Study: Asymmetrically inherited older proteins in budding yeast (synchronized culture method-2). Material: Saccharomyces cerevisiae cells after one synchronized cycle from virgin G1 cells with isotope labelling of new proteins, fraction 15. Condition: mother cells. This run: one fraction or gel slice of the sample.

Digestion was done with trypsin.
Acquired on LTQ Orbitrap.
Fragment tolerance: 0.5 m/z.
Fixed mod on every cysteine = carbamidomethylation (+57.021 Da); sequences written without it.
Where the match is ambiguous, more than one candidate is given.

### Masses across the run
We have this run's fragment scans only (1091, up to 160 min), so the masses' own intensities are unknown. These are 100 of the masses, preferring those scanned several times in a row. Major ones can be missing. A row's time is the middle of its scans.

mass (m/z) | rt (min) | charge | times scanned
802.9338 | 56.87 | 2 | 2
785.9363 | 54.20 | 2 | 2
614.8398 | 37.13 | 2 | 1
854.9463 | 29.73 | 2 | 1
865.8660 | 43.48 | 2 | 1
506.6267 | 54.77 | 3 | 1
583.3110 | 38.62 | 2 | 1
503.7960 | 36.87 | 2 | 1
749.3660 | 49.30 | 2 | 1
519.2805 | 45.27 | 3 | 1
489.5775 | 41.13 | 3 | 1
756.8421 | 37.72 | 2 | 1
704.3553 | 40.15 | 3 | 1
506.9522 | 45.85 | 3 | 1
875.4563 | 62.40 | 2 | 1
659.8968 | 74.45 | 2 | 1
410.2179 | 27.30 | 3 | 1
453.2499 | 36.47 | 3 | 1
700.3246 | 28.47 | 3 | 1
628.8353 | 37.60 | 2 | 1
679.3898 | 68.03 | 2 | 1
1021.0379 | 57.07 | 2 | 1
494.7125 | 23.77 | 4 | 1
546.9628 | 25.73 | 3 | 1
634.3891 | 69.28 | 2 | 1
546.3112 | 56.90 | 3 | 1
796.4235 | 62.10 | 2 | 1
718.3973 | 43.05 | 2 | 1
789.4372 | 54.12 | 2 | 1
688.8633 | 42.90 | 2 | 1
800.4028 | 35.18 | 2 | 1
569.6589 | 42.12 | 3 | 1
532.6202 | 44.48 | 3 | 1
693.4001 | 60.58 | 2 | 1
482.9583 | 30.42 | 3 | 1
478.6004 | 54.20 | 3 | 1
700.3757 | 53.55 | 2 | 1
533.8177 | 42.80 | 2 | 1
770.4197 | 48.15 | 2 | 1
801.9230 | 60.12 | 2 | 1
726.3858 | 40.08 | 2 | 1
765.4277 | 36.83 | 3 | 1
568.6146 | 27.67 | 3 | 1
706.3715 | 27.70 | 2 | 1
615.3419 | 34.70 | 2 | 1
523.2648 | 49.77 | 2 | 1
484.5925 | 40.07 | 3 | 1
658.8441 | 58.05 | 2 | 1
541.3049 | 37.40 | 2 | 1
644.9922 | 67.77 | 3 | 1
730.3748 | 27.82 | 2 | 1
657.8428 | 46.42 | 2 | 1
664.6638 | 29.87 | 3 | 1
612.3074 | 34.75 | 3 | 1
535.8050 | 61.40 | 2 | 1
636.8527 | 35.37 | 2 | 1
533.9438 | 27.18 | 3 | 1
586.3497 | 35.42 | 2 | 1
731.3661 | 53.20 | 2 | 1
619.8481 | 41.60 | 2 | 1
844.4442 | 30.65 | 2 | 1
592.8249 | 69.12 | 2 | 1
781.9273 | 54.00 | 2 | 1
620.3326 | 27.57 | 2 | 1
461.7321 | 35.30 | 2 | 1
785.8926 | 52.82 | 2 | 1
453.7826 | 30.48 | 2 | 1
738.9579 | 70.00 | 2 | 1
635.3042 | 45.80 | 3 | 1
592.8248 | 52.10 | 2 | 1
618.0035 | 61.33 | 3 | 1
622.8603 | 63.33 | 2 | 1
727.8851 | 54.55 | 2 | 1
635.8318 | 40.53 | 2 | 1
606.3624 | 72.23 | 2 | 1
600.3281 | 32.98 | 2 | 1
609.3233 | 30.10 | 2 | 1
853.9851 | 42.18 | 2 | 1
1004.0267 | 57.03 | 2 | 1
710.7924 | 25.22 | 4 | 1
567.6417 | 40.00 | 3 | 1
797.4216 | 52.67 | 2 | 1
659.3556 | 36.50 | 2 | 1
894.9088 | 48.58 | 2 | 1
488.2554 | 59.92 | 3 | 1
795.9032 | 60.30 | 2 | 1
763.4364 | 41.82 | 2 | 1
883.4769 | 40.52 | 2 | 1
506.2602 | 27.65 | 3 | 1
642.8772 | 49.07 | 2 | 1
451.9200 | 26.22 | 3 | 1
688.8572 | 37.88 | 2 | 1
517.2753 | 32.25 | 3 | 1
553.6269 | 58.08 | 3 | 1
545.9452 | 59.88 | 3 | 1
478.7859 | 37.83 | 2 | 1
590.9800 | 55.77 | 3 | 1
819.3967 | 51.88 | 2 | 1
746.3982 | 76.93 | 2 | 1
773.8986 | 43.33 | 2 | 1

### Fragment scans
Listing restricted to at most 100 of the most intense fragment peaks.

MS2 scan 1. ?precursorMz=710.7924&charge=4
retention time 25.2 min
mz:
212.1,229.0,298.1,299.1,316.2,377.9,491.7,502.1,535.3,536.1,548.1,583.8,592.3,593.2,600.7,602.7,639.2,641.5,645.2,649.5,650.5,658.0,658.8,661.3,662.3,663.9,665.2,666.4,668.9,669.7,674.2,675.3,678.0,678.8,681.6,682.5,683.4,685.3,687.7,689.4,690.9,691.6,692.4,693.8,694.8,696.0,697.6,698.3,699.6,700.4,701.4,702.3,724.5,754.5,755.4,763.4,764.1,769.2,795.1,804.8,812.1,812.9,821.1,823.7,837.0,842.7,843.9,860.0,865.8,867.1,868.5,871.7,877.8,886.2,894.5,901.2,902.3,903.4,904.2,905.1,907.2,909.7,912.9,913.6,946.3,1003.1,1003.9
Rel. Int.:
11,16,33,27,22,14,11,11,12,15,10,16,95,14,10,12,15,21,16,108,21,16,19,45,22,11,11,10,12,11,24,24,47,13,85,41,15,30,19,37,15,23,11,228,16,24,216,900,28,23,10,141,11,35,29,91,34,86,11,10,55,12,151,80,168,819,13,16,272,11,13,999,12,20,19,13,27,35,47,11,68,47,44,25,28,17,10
Fragment annotation: {"592.3": "y11++", "649.5": "y12++ +N", "821.1": "y15++ +DNN", "902.3": "y16++ +Y", "769.2": "y20+++", "842.7": "y22+++ +GY", "871.7": "y23+++ +S", "316.2": "b3+ +NNS", "697.6": "y13-H2O++", "298.1": "b3-H2O+", "763.4": "y14++ or b13-H2O++"}
Sequences that fit:
  NNSGYYHNSYDNNNNSNNPGSNSHR, probability 99%

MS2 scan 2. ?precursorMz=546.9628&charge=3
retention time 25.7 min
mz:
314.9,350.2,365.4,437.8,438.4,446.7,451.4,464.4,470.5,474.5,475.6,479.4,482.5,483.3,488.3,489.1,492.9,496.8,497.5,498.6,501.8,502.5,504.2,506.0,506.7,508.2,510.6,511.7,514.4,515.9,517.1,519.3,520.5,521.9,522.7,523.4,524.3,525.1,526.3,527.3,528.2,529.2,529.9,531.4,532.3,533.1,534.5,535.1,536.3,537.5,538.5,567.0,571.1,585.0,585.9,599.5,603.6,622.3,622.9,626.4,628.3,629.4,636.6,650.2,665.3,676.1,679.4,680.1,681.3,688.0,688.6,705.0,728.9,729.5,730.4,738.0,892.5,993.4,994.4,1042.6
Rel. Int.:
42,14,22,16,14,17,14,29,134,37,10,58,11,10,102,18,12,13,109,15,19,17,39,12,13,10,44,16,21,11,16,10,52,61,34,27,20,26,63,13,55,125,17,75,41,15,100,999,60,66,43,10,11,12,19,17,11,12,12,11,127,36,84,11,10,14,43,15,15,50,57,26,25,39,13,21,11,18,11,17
Fragment annotation: {"531.4": "y5+", "628.3": "y6+ +P", "314.9": "y6++", "729.5": "y7+ +T", "365.4": "y7++", "521.9": "y10++ +PSE", "636.6": "y12++ +TK", "705.0": "y13++ +H", "470.5": "y13+++", "514.4": "y5-NH3+", "497.5": "b9-H2O++", "629.4": "y6+ 13C", "730.4": "y7+ 13C"}
Sequences that fit:
  ETHTKPSETPATIVK, probability 99%

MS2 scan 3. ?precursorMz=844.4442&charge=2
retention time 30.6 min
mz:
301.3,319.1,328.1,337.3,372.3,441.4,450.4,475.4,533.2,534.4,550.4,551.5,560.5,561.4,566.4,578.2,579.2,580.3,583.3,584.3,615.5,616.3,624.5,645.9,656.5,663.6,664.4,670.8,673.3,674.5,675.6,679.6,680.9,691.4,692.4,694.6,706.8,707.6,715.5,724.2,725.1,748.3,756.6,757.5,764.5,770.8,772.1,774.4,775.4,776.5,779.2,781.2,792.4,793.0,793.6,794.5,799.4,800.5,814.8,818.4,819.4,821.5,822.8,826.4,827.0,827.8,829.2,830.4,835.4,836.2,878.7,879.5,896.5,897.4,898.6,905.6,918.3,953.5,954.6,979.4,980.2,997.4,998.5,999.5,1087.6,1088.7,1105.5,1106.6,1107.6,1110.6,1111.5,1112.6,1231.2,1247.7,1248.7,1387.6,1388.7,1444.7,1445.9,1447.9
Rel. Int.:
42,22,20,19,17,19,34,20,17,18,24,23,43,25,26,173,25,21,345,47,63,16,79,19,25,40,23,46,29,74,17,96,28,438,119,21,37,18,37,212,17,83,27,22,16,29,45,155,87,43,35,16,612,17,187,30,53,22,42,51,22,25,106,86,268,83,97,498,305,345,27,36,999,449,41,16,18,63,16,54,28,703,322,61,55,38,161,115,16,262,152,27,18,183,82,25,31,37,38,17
Fragment annotation: {"301.3": "y3+ +GPK", "583.3": "y6+ +PNA", "799.4": "y8+ +SE", "896.5": "y9+ +P", "997.4": "y10+ +T", "1110.6": "y11+ +L", "1247.7": "y12+ +H", "624.5": "y12++", "724.2": "y14++ +AQ", "578.2": "b5+", "691.4": "b6+ +L", "792.4": "b7+ +T", "1105.5": "b10+ +PSE", "1387.6": "b13+ +PNA", "1444.7": "b14+ +G", "879.5": "y9-NH3+", "979.4": "y10-H2O+", "679.6": "y13-H2O++", "560.5": "b5-H2O+", "673.3": "b6-H2O+", "674.5": "b6-NH3+", "774.4": "b7-H2O+", "1087.6": "b10-H2O+", "550.4": "a5+", "835.4": "precursor-H2O++", "579.2": "b5+ 13C", "584.3": "y6+ 13C", "675.6": "b6-NH3+ 13C", "692.4": "b6+ 13C", "800.5": "y8+ 13C", "897.4": "y9+ 13C", "980.2": "y10-H2O+ 13C", "998.5": "y10+ 13C", "1106.6": "b10+ 13C", "1111.5": "y11+ 13C", "1248.7": "y12+ 13C"}
Sequences that fit:
  LQAQHLTPSEPNAGPK, probability 99%

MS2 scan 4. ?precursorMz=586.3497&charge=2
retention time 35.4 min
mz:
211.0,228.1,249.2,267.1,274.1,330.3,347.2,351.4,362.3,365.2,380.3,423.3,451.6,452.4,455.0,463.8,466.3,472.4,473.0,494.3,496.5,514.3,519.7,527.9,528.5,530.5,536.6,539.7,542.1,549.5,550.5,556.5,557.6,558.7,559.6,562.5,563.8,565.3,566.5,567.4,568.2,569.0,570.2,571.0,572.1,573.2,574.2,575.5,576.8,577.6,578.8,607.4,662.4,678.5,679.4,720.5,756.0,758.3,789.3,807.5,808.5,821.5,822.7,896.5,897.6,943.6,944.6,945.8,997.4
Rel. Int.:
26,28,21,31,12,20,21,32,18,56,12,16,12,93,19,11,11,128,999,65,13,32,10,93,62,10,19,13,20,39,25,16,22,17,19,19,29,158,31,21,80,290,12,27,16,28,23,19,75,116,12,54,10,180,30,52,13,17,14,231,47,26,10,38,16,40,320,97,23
Fragment annotation: {"351.4": "y3+ +GLR[Label:13C(6)]", "452.4": "y4+ +T", "565.3": "y5+ +I", "678.5": "y6+ +I", "807.5": "y7+ +E", "944.6": "y8+ +H", "473.0": "y8++", "228.1": "b2+ +VQ", "365.2": "b3+ +H", "494.3": "b4+ +E", "607.4": "b5+ +I", "720.5": "b6+ +I", "821.5": "b7+ +T", "527.9": "y9-H2O++", "347.2": "b3-H2O+", "577.6": "precursor-H2O++", "679.4": "y6+ 13C", "808.5": "y7+ 13C", "822.7": "b7+ 13C", "945.8": "y8+ 13C"}
Sequences that fit:
  VQHEIITGLR[Label:13C(6)], probability 99%

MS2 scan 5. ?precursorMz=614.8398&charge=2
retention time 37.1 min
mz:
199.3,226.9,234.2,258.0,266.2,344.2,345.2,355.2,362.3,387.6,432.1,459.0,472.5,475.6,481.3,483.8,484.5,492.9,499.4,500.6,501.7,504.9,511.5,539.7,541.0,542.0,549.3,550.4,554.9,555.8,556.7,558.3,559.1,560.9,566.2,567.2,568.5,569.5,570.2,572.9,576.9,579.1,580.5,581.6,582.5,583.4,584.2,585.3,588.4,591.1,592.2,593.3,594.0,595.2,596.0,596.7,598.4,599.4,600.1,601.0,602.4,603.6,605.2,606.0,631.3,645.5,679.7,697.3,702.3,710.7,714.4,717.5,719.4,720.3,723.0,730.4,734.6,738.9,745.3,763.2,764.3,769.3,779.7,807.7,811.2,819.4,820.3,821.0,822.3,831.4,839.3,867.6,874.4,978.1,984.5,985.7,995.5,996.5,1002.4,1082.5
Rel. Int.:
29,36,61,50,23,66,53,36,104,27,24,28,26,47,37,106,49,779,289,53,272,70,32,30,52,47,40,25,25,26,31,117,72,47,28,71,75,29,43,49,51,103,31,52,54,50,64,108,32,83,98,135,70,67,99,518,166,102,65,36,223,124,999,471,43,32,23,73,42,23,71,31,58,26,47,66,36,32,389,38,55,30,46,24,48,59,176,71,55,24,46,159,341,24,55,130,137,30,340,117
Fragment annotation: {"234.2": "y2+ +SK", "362.3": "y3+ +Q", "499.4": "y4+ +H", "598.4": "y5+ +V", "745.3": "y6+ +F", "874.4": "y7+ +E", "1002.4": "y8+ +Q", "501.7": "y8++", "558.3": "y9++ +I", "355.2": "b3+ +LIQ", "631.3": "b5+ +EF", "730.4": "b6+ +V", "867.6": "b7+ +H", "995.5": "b8+ +Q", "1082.5": "b9+ +S", "984.5": "y8-H2O+", "492.9": "y8-H2O++", "996.5": "b8+ 13C"}
Sequences that fit:
  LIQEFVHQSK, probability 99%

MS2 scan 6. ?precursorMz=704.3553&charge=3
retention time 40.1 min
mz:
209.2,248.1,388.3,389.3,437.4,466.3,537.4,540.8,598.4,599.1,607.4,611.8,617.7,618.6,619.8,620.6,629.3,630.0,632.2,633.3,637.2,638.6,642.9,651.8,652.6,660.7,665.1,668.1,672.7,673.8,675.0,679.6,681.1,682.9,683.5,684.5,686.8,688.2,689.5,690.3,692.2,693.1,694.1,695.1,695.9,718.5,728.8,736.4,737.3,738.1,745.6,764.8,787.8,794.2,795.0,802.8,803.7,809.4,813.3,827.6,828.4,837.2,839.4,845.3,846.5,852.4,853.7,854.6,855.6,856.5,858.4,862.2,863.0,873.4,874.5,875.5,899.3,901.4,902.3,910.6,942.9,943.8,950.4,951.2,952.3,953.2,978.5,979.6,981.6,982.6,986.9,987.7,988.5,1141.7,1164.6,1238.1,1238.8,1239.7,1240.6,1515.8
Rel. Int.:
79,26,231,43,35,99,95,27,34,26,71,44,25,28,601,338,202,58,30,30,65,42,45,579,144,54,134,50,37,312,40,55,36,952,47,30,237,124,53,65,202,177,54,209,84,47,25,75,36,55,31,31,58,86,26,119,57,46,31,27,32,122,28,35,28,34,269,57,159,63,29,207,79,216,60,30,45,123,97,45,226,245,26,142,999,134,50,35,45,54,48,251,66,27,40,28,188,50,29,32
Fragment annotation: {"638.6": "y6+", "809.4": "y8+ +NG", "910.6": "y9+ +T", "981.6": "y10+ +A", "1141.7": "y11+ +C", "1238.8": "y12+ +P", "619.8": "y12++", "688.2": "y13++ +H", "837.2": "y16++ +VVV", "901.4": "y17++ +E", "952.3": "y18++ +T", "987.7": "y19++ +A", "209.2": "b2+ +HA", "637.2": "b6+", "736.4": "b7+ +V", "873.4": "b8+ +H", "651.8": "b12++", "802.8": "b15++ +NGM", "942.9": "y18-H2O++", "855.6": "b8-H2O+", "856.5": "b8-H2O+ 13C", "874.5": "b8+ 13C", "1239.7": "y12+ 13C"}
Sequences that fit:
  HATEVVVHPCATNGMLPGSK[Label:13C(6)], probability 99%

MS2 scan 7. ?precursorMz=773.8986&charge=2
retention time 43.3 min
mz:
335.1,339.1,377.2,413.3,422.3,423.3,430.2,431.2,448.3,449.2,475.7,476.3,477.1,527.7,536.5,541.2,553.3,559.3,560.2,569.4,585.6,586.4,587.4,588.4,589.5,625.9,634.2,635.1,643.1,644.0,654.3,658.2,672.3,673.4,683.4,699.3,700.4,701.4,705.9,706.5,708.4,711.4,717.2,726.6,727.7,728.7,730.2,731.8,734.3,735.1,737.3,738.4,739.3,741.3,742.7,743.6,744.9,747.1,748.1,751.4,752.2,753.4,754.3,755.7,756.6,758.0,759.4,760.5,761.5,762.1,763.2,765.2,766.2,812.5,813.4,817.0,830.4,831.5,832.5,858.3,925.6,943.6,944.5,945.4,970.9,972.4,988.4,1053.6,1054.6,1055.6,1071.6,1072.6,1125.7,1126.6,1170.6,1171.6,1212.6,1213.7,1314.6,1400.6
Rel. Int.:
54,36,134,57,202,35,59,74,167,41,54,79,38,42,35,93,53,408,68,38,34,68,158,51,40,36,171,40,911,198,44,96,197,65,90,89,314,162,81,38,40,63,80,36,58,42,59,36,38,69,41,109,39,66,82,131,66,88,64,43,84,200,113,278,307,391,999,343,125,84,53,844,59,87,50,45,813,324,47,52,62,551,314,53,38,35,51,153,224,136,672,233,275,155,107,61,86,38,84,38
Fragment annotation: {"335.1": "y3+ +TSK", "422.3": "y4+ +S", "559.3": "y5+ +H", "672.3": "y6+ +L", "759.4": "y7+ +S", "830.4": "y8+ +A", "943.6": "y9+ +L", "1071.6": "y10+ +Q", "1170.6": "y11+ +V", "643.1": "y12++ +N", "377.2": "b3+ +FDN", "476.3": "b4+ +V", "1125.7": "b10+", "1212.6": "b11+ +S", "1400.6": "b13+ +TS", "541.2": "y5-H2O+", "654.3": "y6-H2O+", "741.3": "y7-H2O+", "925.6": "y9-H2O+", "1053.6": "y10-H2O+", "1054.6": "y10-NH3+", "587.4": "b5-NH3+", "699.3": "b6-H2O+", "858.3": "b8-NH3+", "448.3": "a4+", "700.4": "y13++ or b6-NH3+", "765.2": "precursor-H2O++", "423.3": "y4+ 13C", "560.2": "y5+ 13C", "588.4": "b5-NH3+ 13C", "673.4": "y6+ 13C", "760.5": "y7+ 13C", "831.5": "y8+ 13C", "944.5": "y9+ 13C", "1055.6": "y10-NH3+ 13C", "1072.6": "y10+ 13C", "1126.6": "b10+ 13C", "1171.6": "y11+ 13C", "1213.7": "b11+ 13C"}
Sequences that fit:
  FDNVQLASLHSTSK, probability 99%

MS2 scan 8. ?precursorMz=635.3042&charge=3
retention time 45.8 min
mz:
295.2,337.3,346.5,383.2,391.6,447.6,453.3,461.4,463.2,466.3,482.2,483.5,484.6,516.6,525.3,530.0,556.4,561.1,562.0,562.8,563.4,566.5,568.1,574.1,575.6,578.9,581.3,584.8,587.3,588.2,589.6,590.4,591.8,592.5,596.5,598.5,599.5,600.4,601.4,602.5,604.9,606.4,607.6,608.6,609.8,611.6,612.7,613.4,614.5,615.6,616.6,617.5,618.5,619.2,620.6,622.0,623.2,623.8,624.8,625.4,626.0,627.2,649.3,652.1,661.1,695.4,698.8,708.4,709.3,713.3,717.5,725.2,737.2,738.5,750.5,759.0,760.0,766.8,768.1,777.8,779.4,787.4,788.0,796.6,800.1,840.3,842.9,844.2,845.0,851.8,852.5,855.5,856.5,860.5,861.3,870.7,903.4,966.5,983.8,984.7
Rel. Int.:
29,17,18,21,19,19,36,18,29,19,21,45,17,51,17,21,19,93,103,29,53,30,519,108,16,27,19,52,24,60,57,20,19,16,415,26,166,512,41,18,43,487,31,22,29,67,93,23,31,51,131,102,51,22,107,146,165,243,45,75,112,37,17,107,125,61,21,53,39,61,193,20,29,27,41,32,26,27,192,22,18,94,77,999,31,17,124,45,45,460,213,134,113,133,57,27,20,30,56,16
Fragment annotation: {"855.5": "y7+", "561.1": "y9++ +HQ", "596.5": "y10++ +A", "661.1": "y11++ +E", "717.5": "y12++ +I", "768.1": "y13++ +T", "796.6": "y14++ +G", "860.5": "y15++ +Q", "574.1": "y15+++", "606.4": "y16+++ +P", "713.3": "b7+", "787.4": "y14-H2O++"}
Sequences that fit:
  SPQGTIEAHQFSNSSWK, probability 99%

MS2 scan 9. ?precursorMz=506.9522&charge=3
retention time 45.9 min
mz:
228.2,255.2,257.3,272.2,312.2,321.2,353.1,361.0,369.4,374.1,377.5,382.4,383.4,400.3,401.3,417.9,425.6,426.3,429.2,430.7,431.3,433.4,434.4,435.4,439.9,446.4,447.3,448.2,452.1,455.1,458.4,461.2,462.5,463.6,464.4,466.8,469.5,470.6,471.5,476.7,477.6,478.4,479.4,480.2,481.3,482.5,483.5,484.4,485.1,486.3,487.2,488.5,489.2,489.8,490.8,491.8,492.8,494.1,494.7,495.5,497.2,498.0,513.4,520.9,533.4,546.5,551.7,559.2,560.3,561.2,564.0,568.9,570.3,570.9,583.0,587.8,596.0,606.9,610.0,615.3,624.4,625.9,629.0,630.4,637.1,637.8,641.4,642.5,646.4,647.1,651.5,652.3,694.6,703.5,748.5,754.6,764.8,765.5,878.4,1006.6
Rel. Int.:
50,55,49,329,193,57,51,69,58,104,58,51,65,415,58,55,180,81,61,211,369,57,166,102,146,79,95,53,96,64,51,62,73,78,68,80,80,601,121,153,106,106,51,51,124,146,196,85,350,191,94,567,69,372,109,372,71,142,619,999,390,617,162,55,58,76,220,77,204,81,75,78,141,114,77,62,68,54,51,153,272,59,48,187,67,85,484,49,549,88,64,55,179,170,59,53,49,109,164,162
Fragment annotation: {"272.2": "y2+ +PR", "400.3": "y3+ +Q", "513.4": "y4+ +I", "641.4": "y5+ +Q", "754.6": "y6+ +L", "434.4": "y7++ +I", "596.0": "y10++ +GHE", "646.4": "y11++ +T", "703.5": "y12++ +N", "228.2": "b2+ +LN", "765.5": "b7+", "878.4": "b8+ +L", "439.9": "b8++", "1006.6": "b9+ +Q", "560.3": "b10++ +I", "624.4": "b11++ or y5-NH3+", "401.3": "y3+ 13C", "642.5": "y5+ 13C"}
Sequences that fit:
  LNTGHEILQIQPR, probability 99%

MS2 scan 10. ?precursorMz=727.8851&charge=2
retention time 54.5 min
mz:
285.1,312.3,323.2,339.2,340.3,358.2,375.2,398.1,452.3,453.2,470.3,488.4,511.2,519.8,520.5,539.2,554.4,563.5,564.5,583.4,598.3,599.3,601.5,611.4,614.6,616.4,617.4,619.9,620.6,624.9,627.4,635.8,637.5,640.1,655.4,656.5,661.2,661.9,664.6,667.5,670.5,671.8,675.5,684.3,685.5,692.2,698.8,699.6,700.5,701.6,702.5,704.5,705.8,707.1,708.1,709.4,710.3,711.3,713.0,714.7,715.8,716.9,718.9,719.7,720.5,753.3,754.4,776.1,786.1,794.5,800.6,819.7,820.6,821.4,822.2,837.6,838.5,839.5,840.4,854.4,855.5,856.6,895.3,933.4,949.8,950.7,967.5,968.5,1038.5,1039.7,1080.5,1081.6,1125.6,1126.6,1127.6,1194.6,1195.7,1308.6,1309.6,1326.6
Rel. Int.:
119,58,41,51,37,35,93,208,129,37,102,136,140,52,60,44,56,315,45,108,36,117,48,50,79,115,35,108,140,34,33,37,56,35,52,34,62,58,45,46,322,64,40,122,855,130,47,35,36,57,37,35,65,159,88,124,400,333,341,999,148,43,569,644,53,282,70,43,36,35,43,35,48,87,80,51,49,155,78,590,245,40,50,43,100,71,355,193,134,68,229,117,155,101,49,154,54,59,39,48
Fragment annotation: {"375.2": "y3+ +NNK", "616.4": "y5+ +QL", "753.3": "y6+ +H", "854.4": "y7+ +T", "967.5": "y8+ +I", "1038.5": "y9+ +A", "519.8": "y9++", "1125.6": "y10+ +S", "563.5": "y10++", "619.9": "y11++ +I", "670.5": "y12++ +T", "839.5": "b8+", "1080.5": "b10+ +QL", "1194.6": "b11+ +N", "1308.6": "b12+ +N", "358.2": "y3-NH3+", "598.3": "y5-H2O+", "599.3": "y5-NH3+", "312.3": "b3-H2O+", "583.4": "b6-H2O+", "684.3": "b7-H2O+", "821.4": "b8-H2O+", "470.3": "b5-H2O+ or y4-H2O+", "488.4": "y4+ or b5+", "718.9": "precursor-H2O++", "719.7": "precursor-NH3++", "617.4": "y5+ 13C", "754.4": "y6+ 13C", "840.4": "b8+ 13C", "855.5": "y7+ 13C", "968.5": "y8+ 13C", "1039.7": "y9+ 13C", "1081.6": "b10+ 13C", "1126.6": "y10+ 13C", "1195.7": "b11+ 13C", "1309.6": "b12+ 13C"}
Sequences that fit:
  DTISAITHQLNNK, probability 99%

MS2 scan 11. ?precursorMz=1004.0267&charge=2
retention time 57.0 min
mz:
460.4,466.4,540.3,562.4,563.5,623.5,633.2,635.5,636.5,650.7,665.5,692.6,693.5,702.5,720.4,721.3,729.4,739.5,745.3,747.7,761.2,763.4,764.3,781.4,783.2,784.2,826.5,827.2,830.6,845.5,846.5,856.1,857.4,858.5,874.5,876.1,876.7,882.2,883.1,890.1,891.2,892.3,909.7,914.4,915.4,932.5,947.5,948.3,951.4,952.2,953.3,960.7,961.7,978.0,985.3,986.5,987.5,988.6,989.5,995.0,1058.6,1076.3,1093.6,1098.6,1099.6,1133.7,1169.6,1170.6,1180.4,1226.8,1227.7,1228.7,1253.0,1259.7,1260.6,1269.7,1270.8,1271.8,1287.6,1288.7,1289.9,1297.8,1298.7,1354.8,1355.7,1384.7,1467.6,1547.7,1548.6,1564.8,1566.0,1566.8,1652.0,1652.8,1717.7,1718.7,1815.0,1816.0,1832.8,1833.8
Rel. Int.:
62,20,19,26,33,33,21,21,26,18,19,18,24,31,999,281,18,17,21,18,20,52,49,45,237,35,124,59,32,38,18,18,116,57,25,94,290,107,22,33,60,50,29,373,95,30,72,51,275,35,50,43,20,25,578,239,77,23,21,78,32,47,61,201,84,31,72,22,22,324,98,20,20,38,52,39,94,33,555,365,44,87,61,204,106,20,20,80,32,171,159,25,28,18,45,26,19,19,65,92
Fragment annotation: {"460.4": "y4+", "623.5": "y5+ +Y", "720.4": "y6+ +P", "857.4": "y7+ +H", "914.4": "y8+ +G", "985.3": "y9+ +A", "1098.6": "y10+ +L", "1169.6": "y11+ +A", "1226.8": "y12+ +G", "1297.8": "y13+ +A", "1354.8": "y14+ +G", "1564.8": "y16+ +PL", "783.2": "y16++", "1652.0": "y17+ +S", "826.5": "y17++", "947.5": "y19++ +NQ", "540.3": "b5+", "781.4": "b8+ +LGA", "1093.6": "b12+", "1287.6": "b14+ +GH", "1384.7": "b15+ +P", "1717.7": "b18+ +YGI", "1832.8": "b19+ +D", "702.5": "y6-H2O+", "636.5": "b6-NH3+", "693.5": "b7-NH3+", "763.4": "b8-H2O+", "1133.7": "b13-NH3+", "1269.7": "b14-H2O+", "1270.8": "b14-NH3+", "1815.0": "b19-H2O+", "1259.7": "a14+", "995.0": "precursor-H2O++", "721.3": "y6+ 13C", "858.5": "y7+ 13C", "915.4": "y8+ 13C", "986.5": "y9+ 13C", "1099.6": "y10+ 13C", "1170.6": "y11+ 13C", "1227.7": "y12+ 13C", "1271.8": "b14-NH3+ 13C", "1288.7": "b14+ 13C", "1298.7": "y13+ 13C", "1355.7": "y14+ 13C", "1566.0": "y16+ 13C", "1652.8": "y17+ 13C", "1718.7": "b18+ 13C"}
Sequences that fit:
  LNQSPLGAGALAGHPYGIDR, probability 99%

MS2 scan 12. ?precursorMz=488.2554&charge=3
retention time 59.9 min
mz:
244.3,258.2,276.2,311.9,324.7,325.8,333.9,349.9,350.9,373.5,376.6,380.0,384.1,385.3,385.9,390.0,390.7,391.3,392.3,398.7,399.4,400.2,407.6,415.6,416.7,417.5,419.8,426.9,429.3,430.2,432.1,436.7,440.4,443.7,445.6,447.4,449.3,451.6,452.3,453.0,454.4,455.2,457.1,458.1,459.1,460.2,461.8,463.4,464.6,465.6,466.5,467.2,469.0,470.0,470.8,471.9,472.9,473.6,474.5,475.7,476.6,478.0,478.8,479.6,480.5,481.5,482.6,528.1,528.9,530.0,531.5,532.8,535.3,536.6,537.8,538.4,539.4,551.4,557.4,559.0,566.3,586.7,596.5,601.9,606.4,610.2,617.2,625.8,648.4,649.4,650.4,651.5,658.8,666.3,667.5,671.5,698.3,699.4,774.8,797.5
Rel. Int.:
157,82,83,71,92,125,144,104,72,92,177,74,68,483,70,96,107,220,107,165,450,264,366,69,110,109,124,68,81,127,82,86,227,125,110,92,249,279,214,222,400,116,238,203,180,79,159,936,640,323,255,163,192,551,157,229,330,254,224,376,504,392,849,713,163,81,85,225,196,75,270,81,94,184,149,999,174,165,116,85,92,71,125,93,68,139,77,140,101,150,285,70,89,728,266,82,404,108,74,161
Fragment annotation: {"244.3": "y2+ +PK", "391.3": "y3+ +F", "538.4": "y4+ +F", "666.3": "y5+ +Q", "407.6": "y6++ +F", "557.4": "y9++ +GQD", "535.3": "b5+", "650.4": "b6+ +D", "325.8": "b6++", "797.5": "b7+ +F", "399.4": "b7++", "463.4": "b8++ +Q", "539.4": "y4+ 13C", "651.5": "b6+ 13C", "667.5": "y5+ 13C"}
Sequences that fit:
  VIHGQDFQFFPK, probability 99%

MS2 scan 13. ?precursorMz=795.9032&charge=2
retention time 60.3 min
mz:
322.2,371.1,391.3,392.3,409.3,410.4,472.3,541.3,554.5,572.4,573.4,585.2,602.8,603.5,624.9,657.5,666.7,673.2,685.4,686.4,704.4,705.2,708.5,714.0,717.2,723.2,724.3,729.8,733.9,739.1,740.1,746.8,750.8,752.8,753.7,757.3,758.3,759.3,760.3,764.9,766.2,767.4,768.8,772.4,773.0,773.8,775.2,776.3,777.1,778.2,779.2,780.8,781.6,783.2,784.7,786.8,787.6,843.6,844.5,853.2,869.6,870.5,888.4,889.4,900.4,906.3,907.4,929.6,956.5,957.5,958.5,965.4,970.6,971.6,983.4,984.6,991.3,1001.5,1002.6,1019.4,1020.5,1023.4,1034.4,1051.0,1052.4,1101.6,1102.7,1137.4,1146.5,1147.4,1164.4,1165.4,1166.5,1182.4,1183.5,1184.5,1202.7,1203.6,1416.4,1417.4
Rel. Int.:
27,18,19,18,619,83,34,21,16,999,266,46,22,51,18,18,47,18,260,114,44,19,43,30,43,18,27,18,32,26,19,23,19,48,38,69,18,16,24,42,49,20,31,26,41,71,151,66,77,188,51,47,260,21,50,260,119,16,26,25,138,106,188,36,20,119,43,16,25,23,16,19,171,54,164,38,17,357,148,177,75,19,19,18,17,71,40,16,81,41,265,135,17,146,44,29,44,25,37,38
Fragment annotation: {"409.3": "y3+ +PHR", "572.4": "y4+ +Y", "685.4": "y5+ +L", "869.6": "y7+ +AL", "970.6": "y8+ +T", "1101.6": "y9+ +M", "1202.7": "y10+ +T", "906.3": "b9+", "1019.4": "b10+ +L", "1182.4": "b11+ +Y", "781.6": "y6-NH3+", "472.3": "b5-H2O+", "704.4": "b7-H2O+", "775.2": "b8-H2O+", "888.4": "b9-H2O+", "1001.5": "b10-H2O+", "1164.4": "b11-H2O+", "786.8": "precursor-H2O++", "410.4": "y3+ 13C", "573.4": "y4+ 13C", "686.4": "y5+ 13C", "776.3": "b8-H2O+ 13C", "889.4": "b9-H2O+ 13C", "907.4": "b9+ 13C", "971.6": "y8+ 13C", "1002.6": "b10-H2O+ 13C", "1020.5": "b10+ 13C", "1102.7": "y9+ 13C", "1165.4": "b11-H2O+ 13C", "1183.5": "b11+ 13C", "1203.6": "y10+ 13C"}
Sequences that fit:
  TGTETMTALLYPHR, probability 99%

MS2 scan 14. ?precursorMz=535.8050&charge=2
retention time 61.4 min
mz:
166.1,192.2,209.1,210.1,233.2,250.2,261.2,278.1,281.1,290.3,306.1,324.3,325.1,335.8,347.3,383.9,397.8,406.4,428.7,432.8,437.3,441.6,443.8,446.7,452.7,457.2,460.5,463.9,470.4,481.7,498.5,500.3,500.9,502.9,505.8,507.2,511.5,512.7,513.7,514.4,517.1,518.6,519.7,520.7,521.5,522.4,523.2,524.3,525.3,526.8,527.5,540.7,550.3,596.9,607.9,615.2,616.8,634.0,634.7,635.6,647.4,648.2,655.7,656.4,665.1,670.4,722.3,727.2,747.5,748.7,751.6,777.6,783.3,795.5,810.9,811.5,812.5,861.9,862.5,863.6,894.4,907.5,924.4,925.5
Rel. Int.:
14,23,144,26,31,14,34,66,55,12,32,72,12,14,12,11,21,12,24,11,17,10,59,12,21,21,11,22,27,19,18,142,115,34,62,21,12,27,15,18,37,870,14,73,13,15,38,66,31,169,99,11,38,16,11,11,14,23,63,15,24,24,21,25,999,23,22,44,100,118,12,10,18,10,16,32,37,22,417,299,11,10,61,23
Fragment annotation: {"261.2": "y4++", "747.5": "y6+ +LL", "862.5": "y7+ +D", "500.3": "y8++ +H", "209.1": "b2+ +AH", "550.3": "b5+ +DLL", "811.5": "b7+ +NF", "924.4": "b8+ +I", "306.1": "b3-H2O+", "526.8": "precursor-H2O++", "527.5": "precursor-NH3++", "863.6": "y7+ 13C", "925.5": "b8+ 13C"}
Sequences that fit:
  AHDLLNFIK, probability 99%

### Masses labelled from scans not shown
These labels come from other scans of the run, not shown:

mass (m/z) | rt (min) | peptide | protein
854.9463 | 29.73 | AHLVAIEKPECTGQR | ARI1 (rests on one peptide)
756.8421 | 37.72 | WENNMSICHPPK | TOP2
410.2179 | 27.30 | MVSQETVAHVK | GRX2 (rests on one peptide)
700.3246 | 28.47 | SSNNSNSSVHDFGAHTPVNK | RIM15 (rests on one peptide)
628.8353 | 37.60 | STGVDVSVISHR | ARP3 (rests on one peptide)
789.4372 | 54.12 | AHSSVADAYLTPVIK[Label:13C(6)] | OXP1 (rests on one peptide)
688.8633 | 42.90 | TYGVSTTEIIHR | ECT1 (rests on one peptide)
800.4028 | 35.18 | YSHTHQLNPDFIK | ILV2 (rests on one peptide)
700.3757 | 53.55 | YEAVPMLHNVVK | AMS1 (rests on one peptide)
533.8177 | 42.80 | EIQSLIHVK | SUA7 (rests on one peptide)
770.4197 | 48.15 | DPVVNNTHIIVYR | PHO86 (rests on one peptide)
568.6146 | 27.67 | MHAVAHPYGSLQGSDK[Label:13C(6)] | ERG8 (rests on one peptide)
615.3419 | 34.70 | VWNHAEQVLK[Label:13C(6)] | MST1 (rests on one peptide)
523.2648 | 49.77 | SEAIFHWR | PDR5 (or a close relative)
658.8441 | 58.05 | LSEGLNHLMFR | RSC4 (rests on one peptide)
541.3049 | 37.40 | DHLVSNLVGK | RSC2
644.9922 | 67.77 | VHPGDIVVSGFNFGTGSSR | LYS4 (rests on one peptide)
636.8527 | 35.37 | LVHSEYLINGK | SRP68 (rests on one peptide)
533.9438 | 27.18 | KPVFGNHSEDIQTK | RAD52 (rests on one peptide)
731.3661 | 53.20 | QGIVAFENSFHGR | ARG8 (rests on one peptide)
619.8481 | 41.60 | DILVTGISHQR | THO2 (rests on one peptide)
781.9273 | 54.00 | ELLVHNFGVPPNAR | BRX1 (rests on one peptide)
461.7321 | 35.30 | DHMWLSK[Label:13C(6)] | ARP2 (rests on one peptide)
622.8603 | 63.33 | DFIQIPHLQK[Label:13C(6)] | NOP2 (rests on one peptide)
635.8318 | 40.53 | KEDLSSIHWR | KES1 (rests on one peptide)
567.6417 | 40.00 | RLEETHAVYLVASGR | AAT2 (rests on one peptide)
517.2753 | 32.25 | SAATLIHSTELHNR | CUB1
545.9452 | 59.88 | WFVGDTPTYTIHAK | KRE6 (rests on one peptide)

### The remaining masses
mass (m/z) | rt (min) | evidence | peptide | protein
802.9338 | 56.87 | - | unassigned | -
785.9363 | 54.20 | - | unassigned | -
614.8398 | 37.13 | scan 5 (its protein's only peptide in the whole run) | LIQEFVHQSK | IKI1 (rests on one peptide)
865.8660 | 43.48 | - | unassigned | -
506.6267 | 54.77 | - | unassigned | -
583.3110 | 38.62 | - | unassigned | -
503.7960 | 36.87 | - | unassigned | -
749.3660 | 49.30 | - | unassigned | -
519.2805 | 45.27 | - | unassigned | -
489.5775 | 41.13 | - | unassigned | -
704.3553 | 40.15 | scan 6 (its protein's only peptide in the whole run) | HATEVVVHPCATNGMLPGSK[Label:13C(6)] | YMR31 (rests on one peptide)
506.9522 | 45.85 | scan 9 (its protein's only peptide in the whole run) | LNTGHEILQIQPR | YAT2 (rests on one peptide)
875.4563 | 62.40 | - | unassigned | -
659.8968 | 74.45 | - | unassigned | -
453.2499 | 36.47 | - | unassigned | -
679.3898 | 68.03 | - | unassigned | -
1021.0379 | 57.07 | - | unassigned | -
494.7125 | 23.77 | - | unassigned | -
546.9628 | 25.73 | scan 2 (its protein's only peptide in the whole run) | ETHTKPSETPATIVK | NUP1 (rests on one peptide)
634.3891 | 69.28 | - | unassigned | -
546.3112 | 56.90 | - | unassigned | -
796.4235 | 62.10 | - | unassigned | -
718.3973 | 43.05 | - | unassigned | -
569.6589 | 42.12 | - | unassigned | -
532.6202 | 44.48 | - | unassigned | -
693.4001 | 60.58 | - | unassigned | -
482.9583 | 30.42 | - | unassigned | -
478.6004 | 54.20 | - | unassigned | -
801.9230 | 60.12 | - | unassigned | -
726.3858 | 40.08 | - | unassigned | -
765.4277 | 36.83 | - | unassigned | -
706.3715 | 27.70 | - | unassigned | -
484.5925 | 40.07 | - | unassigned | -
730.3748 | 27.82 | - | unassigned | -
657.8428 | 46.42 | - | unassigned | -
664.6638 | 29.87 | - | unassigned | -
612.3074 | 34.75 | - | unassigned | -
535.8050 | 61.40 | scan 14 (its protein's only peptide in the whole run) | AHDLLNFIK | XRN1 (rests on one peptide)
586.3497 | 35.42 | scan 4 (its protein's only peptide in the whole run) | VQHEIITGLR[Label:13C(6)] | RDI1 (rests on one peptide)
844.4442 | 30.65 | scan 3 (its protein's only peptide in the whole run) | LQAQHLTPSEPNAGPK | SFC1 (rests on one peptide)
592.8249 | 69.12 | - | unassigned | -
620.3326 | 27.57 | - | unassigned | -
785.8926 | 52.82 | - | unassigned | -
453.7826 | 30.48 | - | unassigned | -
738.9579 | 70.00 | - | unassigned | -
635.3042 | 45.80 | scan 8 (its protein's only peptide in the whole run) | SPQGTIEAHQFSNSSWK | DOA1 (rests on one peptide)
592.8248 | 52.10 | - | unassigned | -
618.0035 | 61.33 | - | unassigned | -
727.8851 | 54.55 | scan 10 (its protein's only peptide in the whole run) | DTISAITHQLNNK | RPC25 (rests on one peptide)
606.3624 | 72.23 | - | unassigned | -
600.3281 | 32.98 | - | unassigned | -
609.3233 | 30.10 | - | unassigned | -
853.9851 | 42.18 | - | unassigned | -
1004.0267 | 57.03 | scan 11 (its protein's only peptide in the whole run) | LNQSPLGAGALAGHPYGIDR | ARG4 (rests on one peptide)
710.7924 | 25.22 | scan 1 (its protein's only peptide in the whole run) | NNSGYYHNSYDNNNNSNNPGSNSHR | SSD1 (rests on one peptide)
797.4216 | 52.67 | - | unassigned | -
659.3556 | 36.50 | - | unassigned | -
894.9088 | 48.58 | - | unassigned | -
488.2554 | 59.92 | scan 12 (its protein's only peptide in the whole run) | VIHGQDFQFFPK | ISW2 (rests on one peptide)
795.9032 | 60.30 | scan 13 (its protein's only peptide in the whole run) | TGTETMTALLYPHR | PIM1 (rests on one peptide)
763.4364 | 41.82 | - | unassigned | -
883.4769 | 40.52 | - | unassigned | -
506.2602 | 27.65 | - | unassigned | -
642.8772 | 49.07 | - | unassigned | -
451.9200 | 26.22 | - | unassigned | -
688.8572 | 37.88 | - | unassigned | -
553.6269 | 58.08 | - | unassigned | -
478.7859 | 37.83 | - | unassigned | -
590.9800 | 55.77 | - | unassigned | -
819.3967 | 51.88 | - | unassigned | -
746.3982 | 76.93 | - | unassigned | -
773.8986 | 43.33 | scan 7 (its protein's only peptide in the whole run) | FDNVQLASLHSTSK | ALT1 (rests on one peptide)

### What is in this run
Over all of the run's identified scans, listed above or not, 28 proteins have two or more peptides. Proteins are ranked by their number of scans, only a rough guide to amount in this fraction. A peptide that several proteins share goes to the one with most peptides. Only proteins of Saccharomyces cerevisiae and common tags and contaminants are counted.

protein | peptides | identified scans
Elongation factor 1-alpha (TEF1, P02994) | 2 | 109
Pyruvate kinase 1 (CDC19, P00549) | 2 | 27
Phosphoglycerate kinase (PGK1, P00560) | 2 | 4
Small ribosomal subunit protein eS24A (RPS24A, P0CX31) | 2 | 4
Translation initiation factor eIF2B subunit epsilon (GCD6, P32501) | 3 | 3
Periodic tryptophan protein 1 (PWP1, P21304) | 2 | 3
CTP synthase 1 (URA7, P28274) | 2 | 3
Cu(2+) suppressing and bleomycin sensitive protein 1 (CUB1, Q08977) | 2 | 3
Ribonuclease Z (TRZ1, P36159) | 2 | 3
Fructose-bisphosphate aldolase (FBA1, P14540) | 2 | 3
Adenosylhomocysteinase (SAH1, P39954) | 2 | 3
Ribosome-interacting GTPase 2 (RBG2, P53295) | 2 | 3
General transcriptional corepressor TUP1 (TUP1, P16649) | 2 | 3
Phosphoglucomutase 2 (PGM2, P37012) | 2 | 2
Large ribosomal subunit protein uL4A (RPL4A, P10664) (or a close relative) | 2 | 2
Transposon Ty1-DR6 Gag-Pol polyprotein (TY1B-DR6, P0C2I3) (or a close relative) | 2 | 2
Coatomer subunit alpha (COP1, P53622) | 2 | 2
NADPH dehydrogenase 2 (OYE2, Q03558) | 2 | 2
Chromatin structure-remodeling complex subunit RSC2 (RSC2, Q06488) | 2 | 2
Protein transport protein SEC31 (SEC31, P38968) | 2 | 2
Threonine--tRNA ligase, cytoplasmic (THS1, P04801) | 2 | 2
T-complex protein 1 subunit delta (CCT4, P39078) | 2 | 2
Pleiotropic ABC efflux transporter of multiple drugs (PDR5, P33302) (or a close relative) | 2 | 2
Large ribosomal subunit protein eL22A (RPL22A, P05749) | 2 | 2
D-2-hydroxyglutarate--pyruvate transhydrogenase DLD2 (DLD2, P46681) | 2 | 2
Nuclear polyadenylated RNA-binding protein 3 (NAB3, P38996) | 2 | 2
Probable metalloprotease ARX1 (ARX1, Q03862) | 2 | 2
DNA topoisomerase 2 (TOP2, P06786) | 2 | 2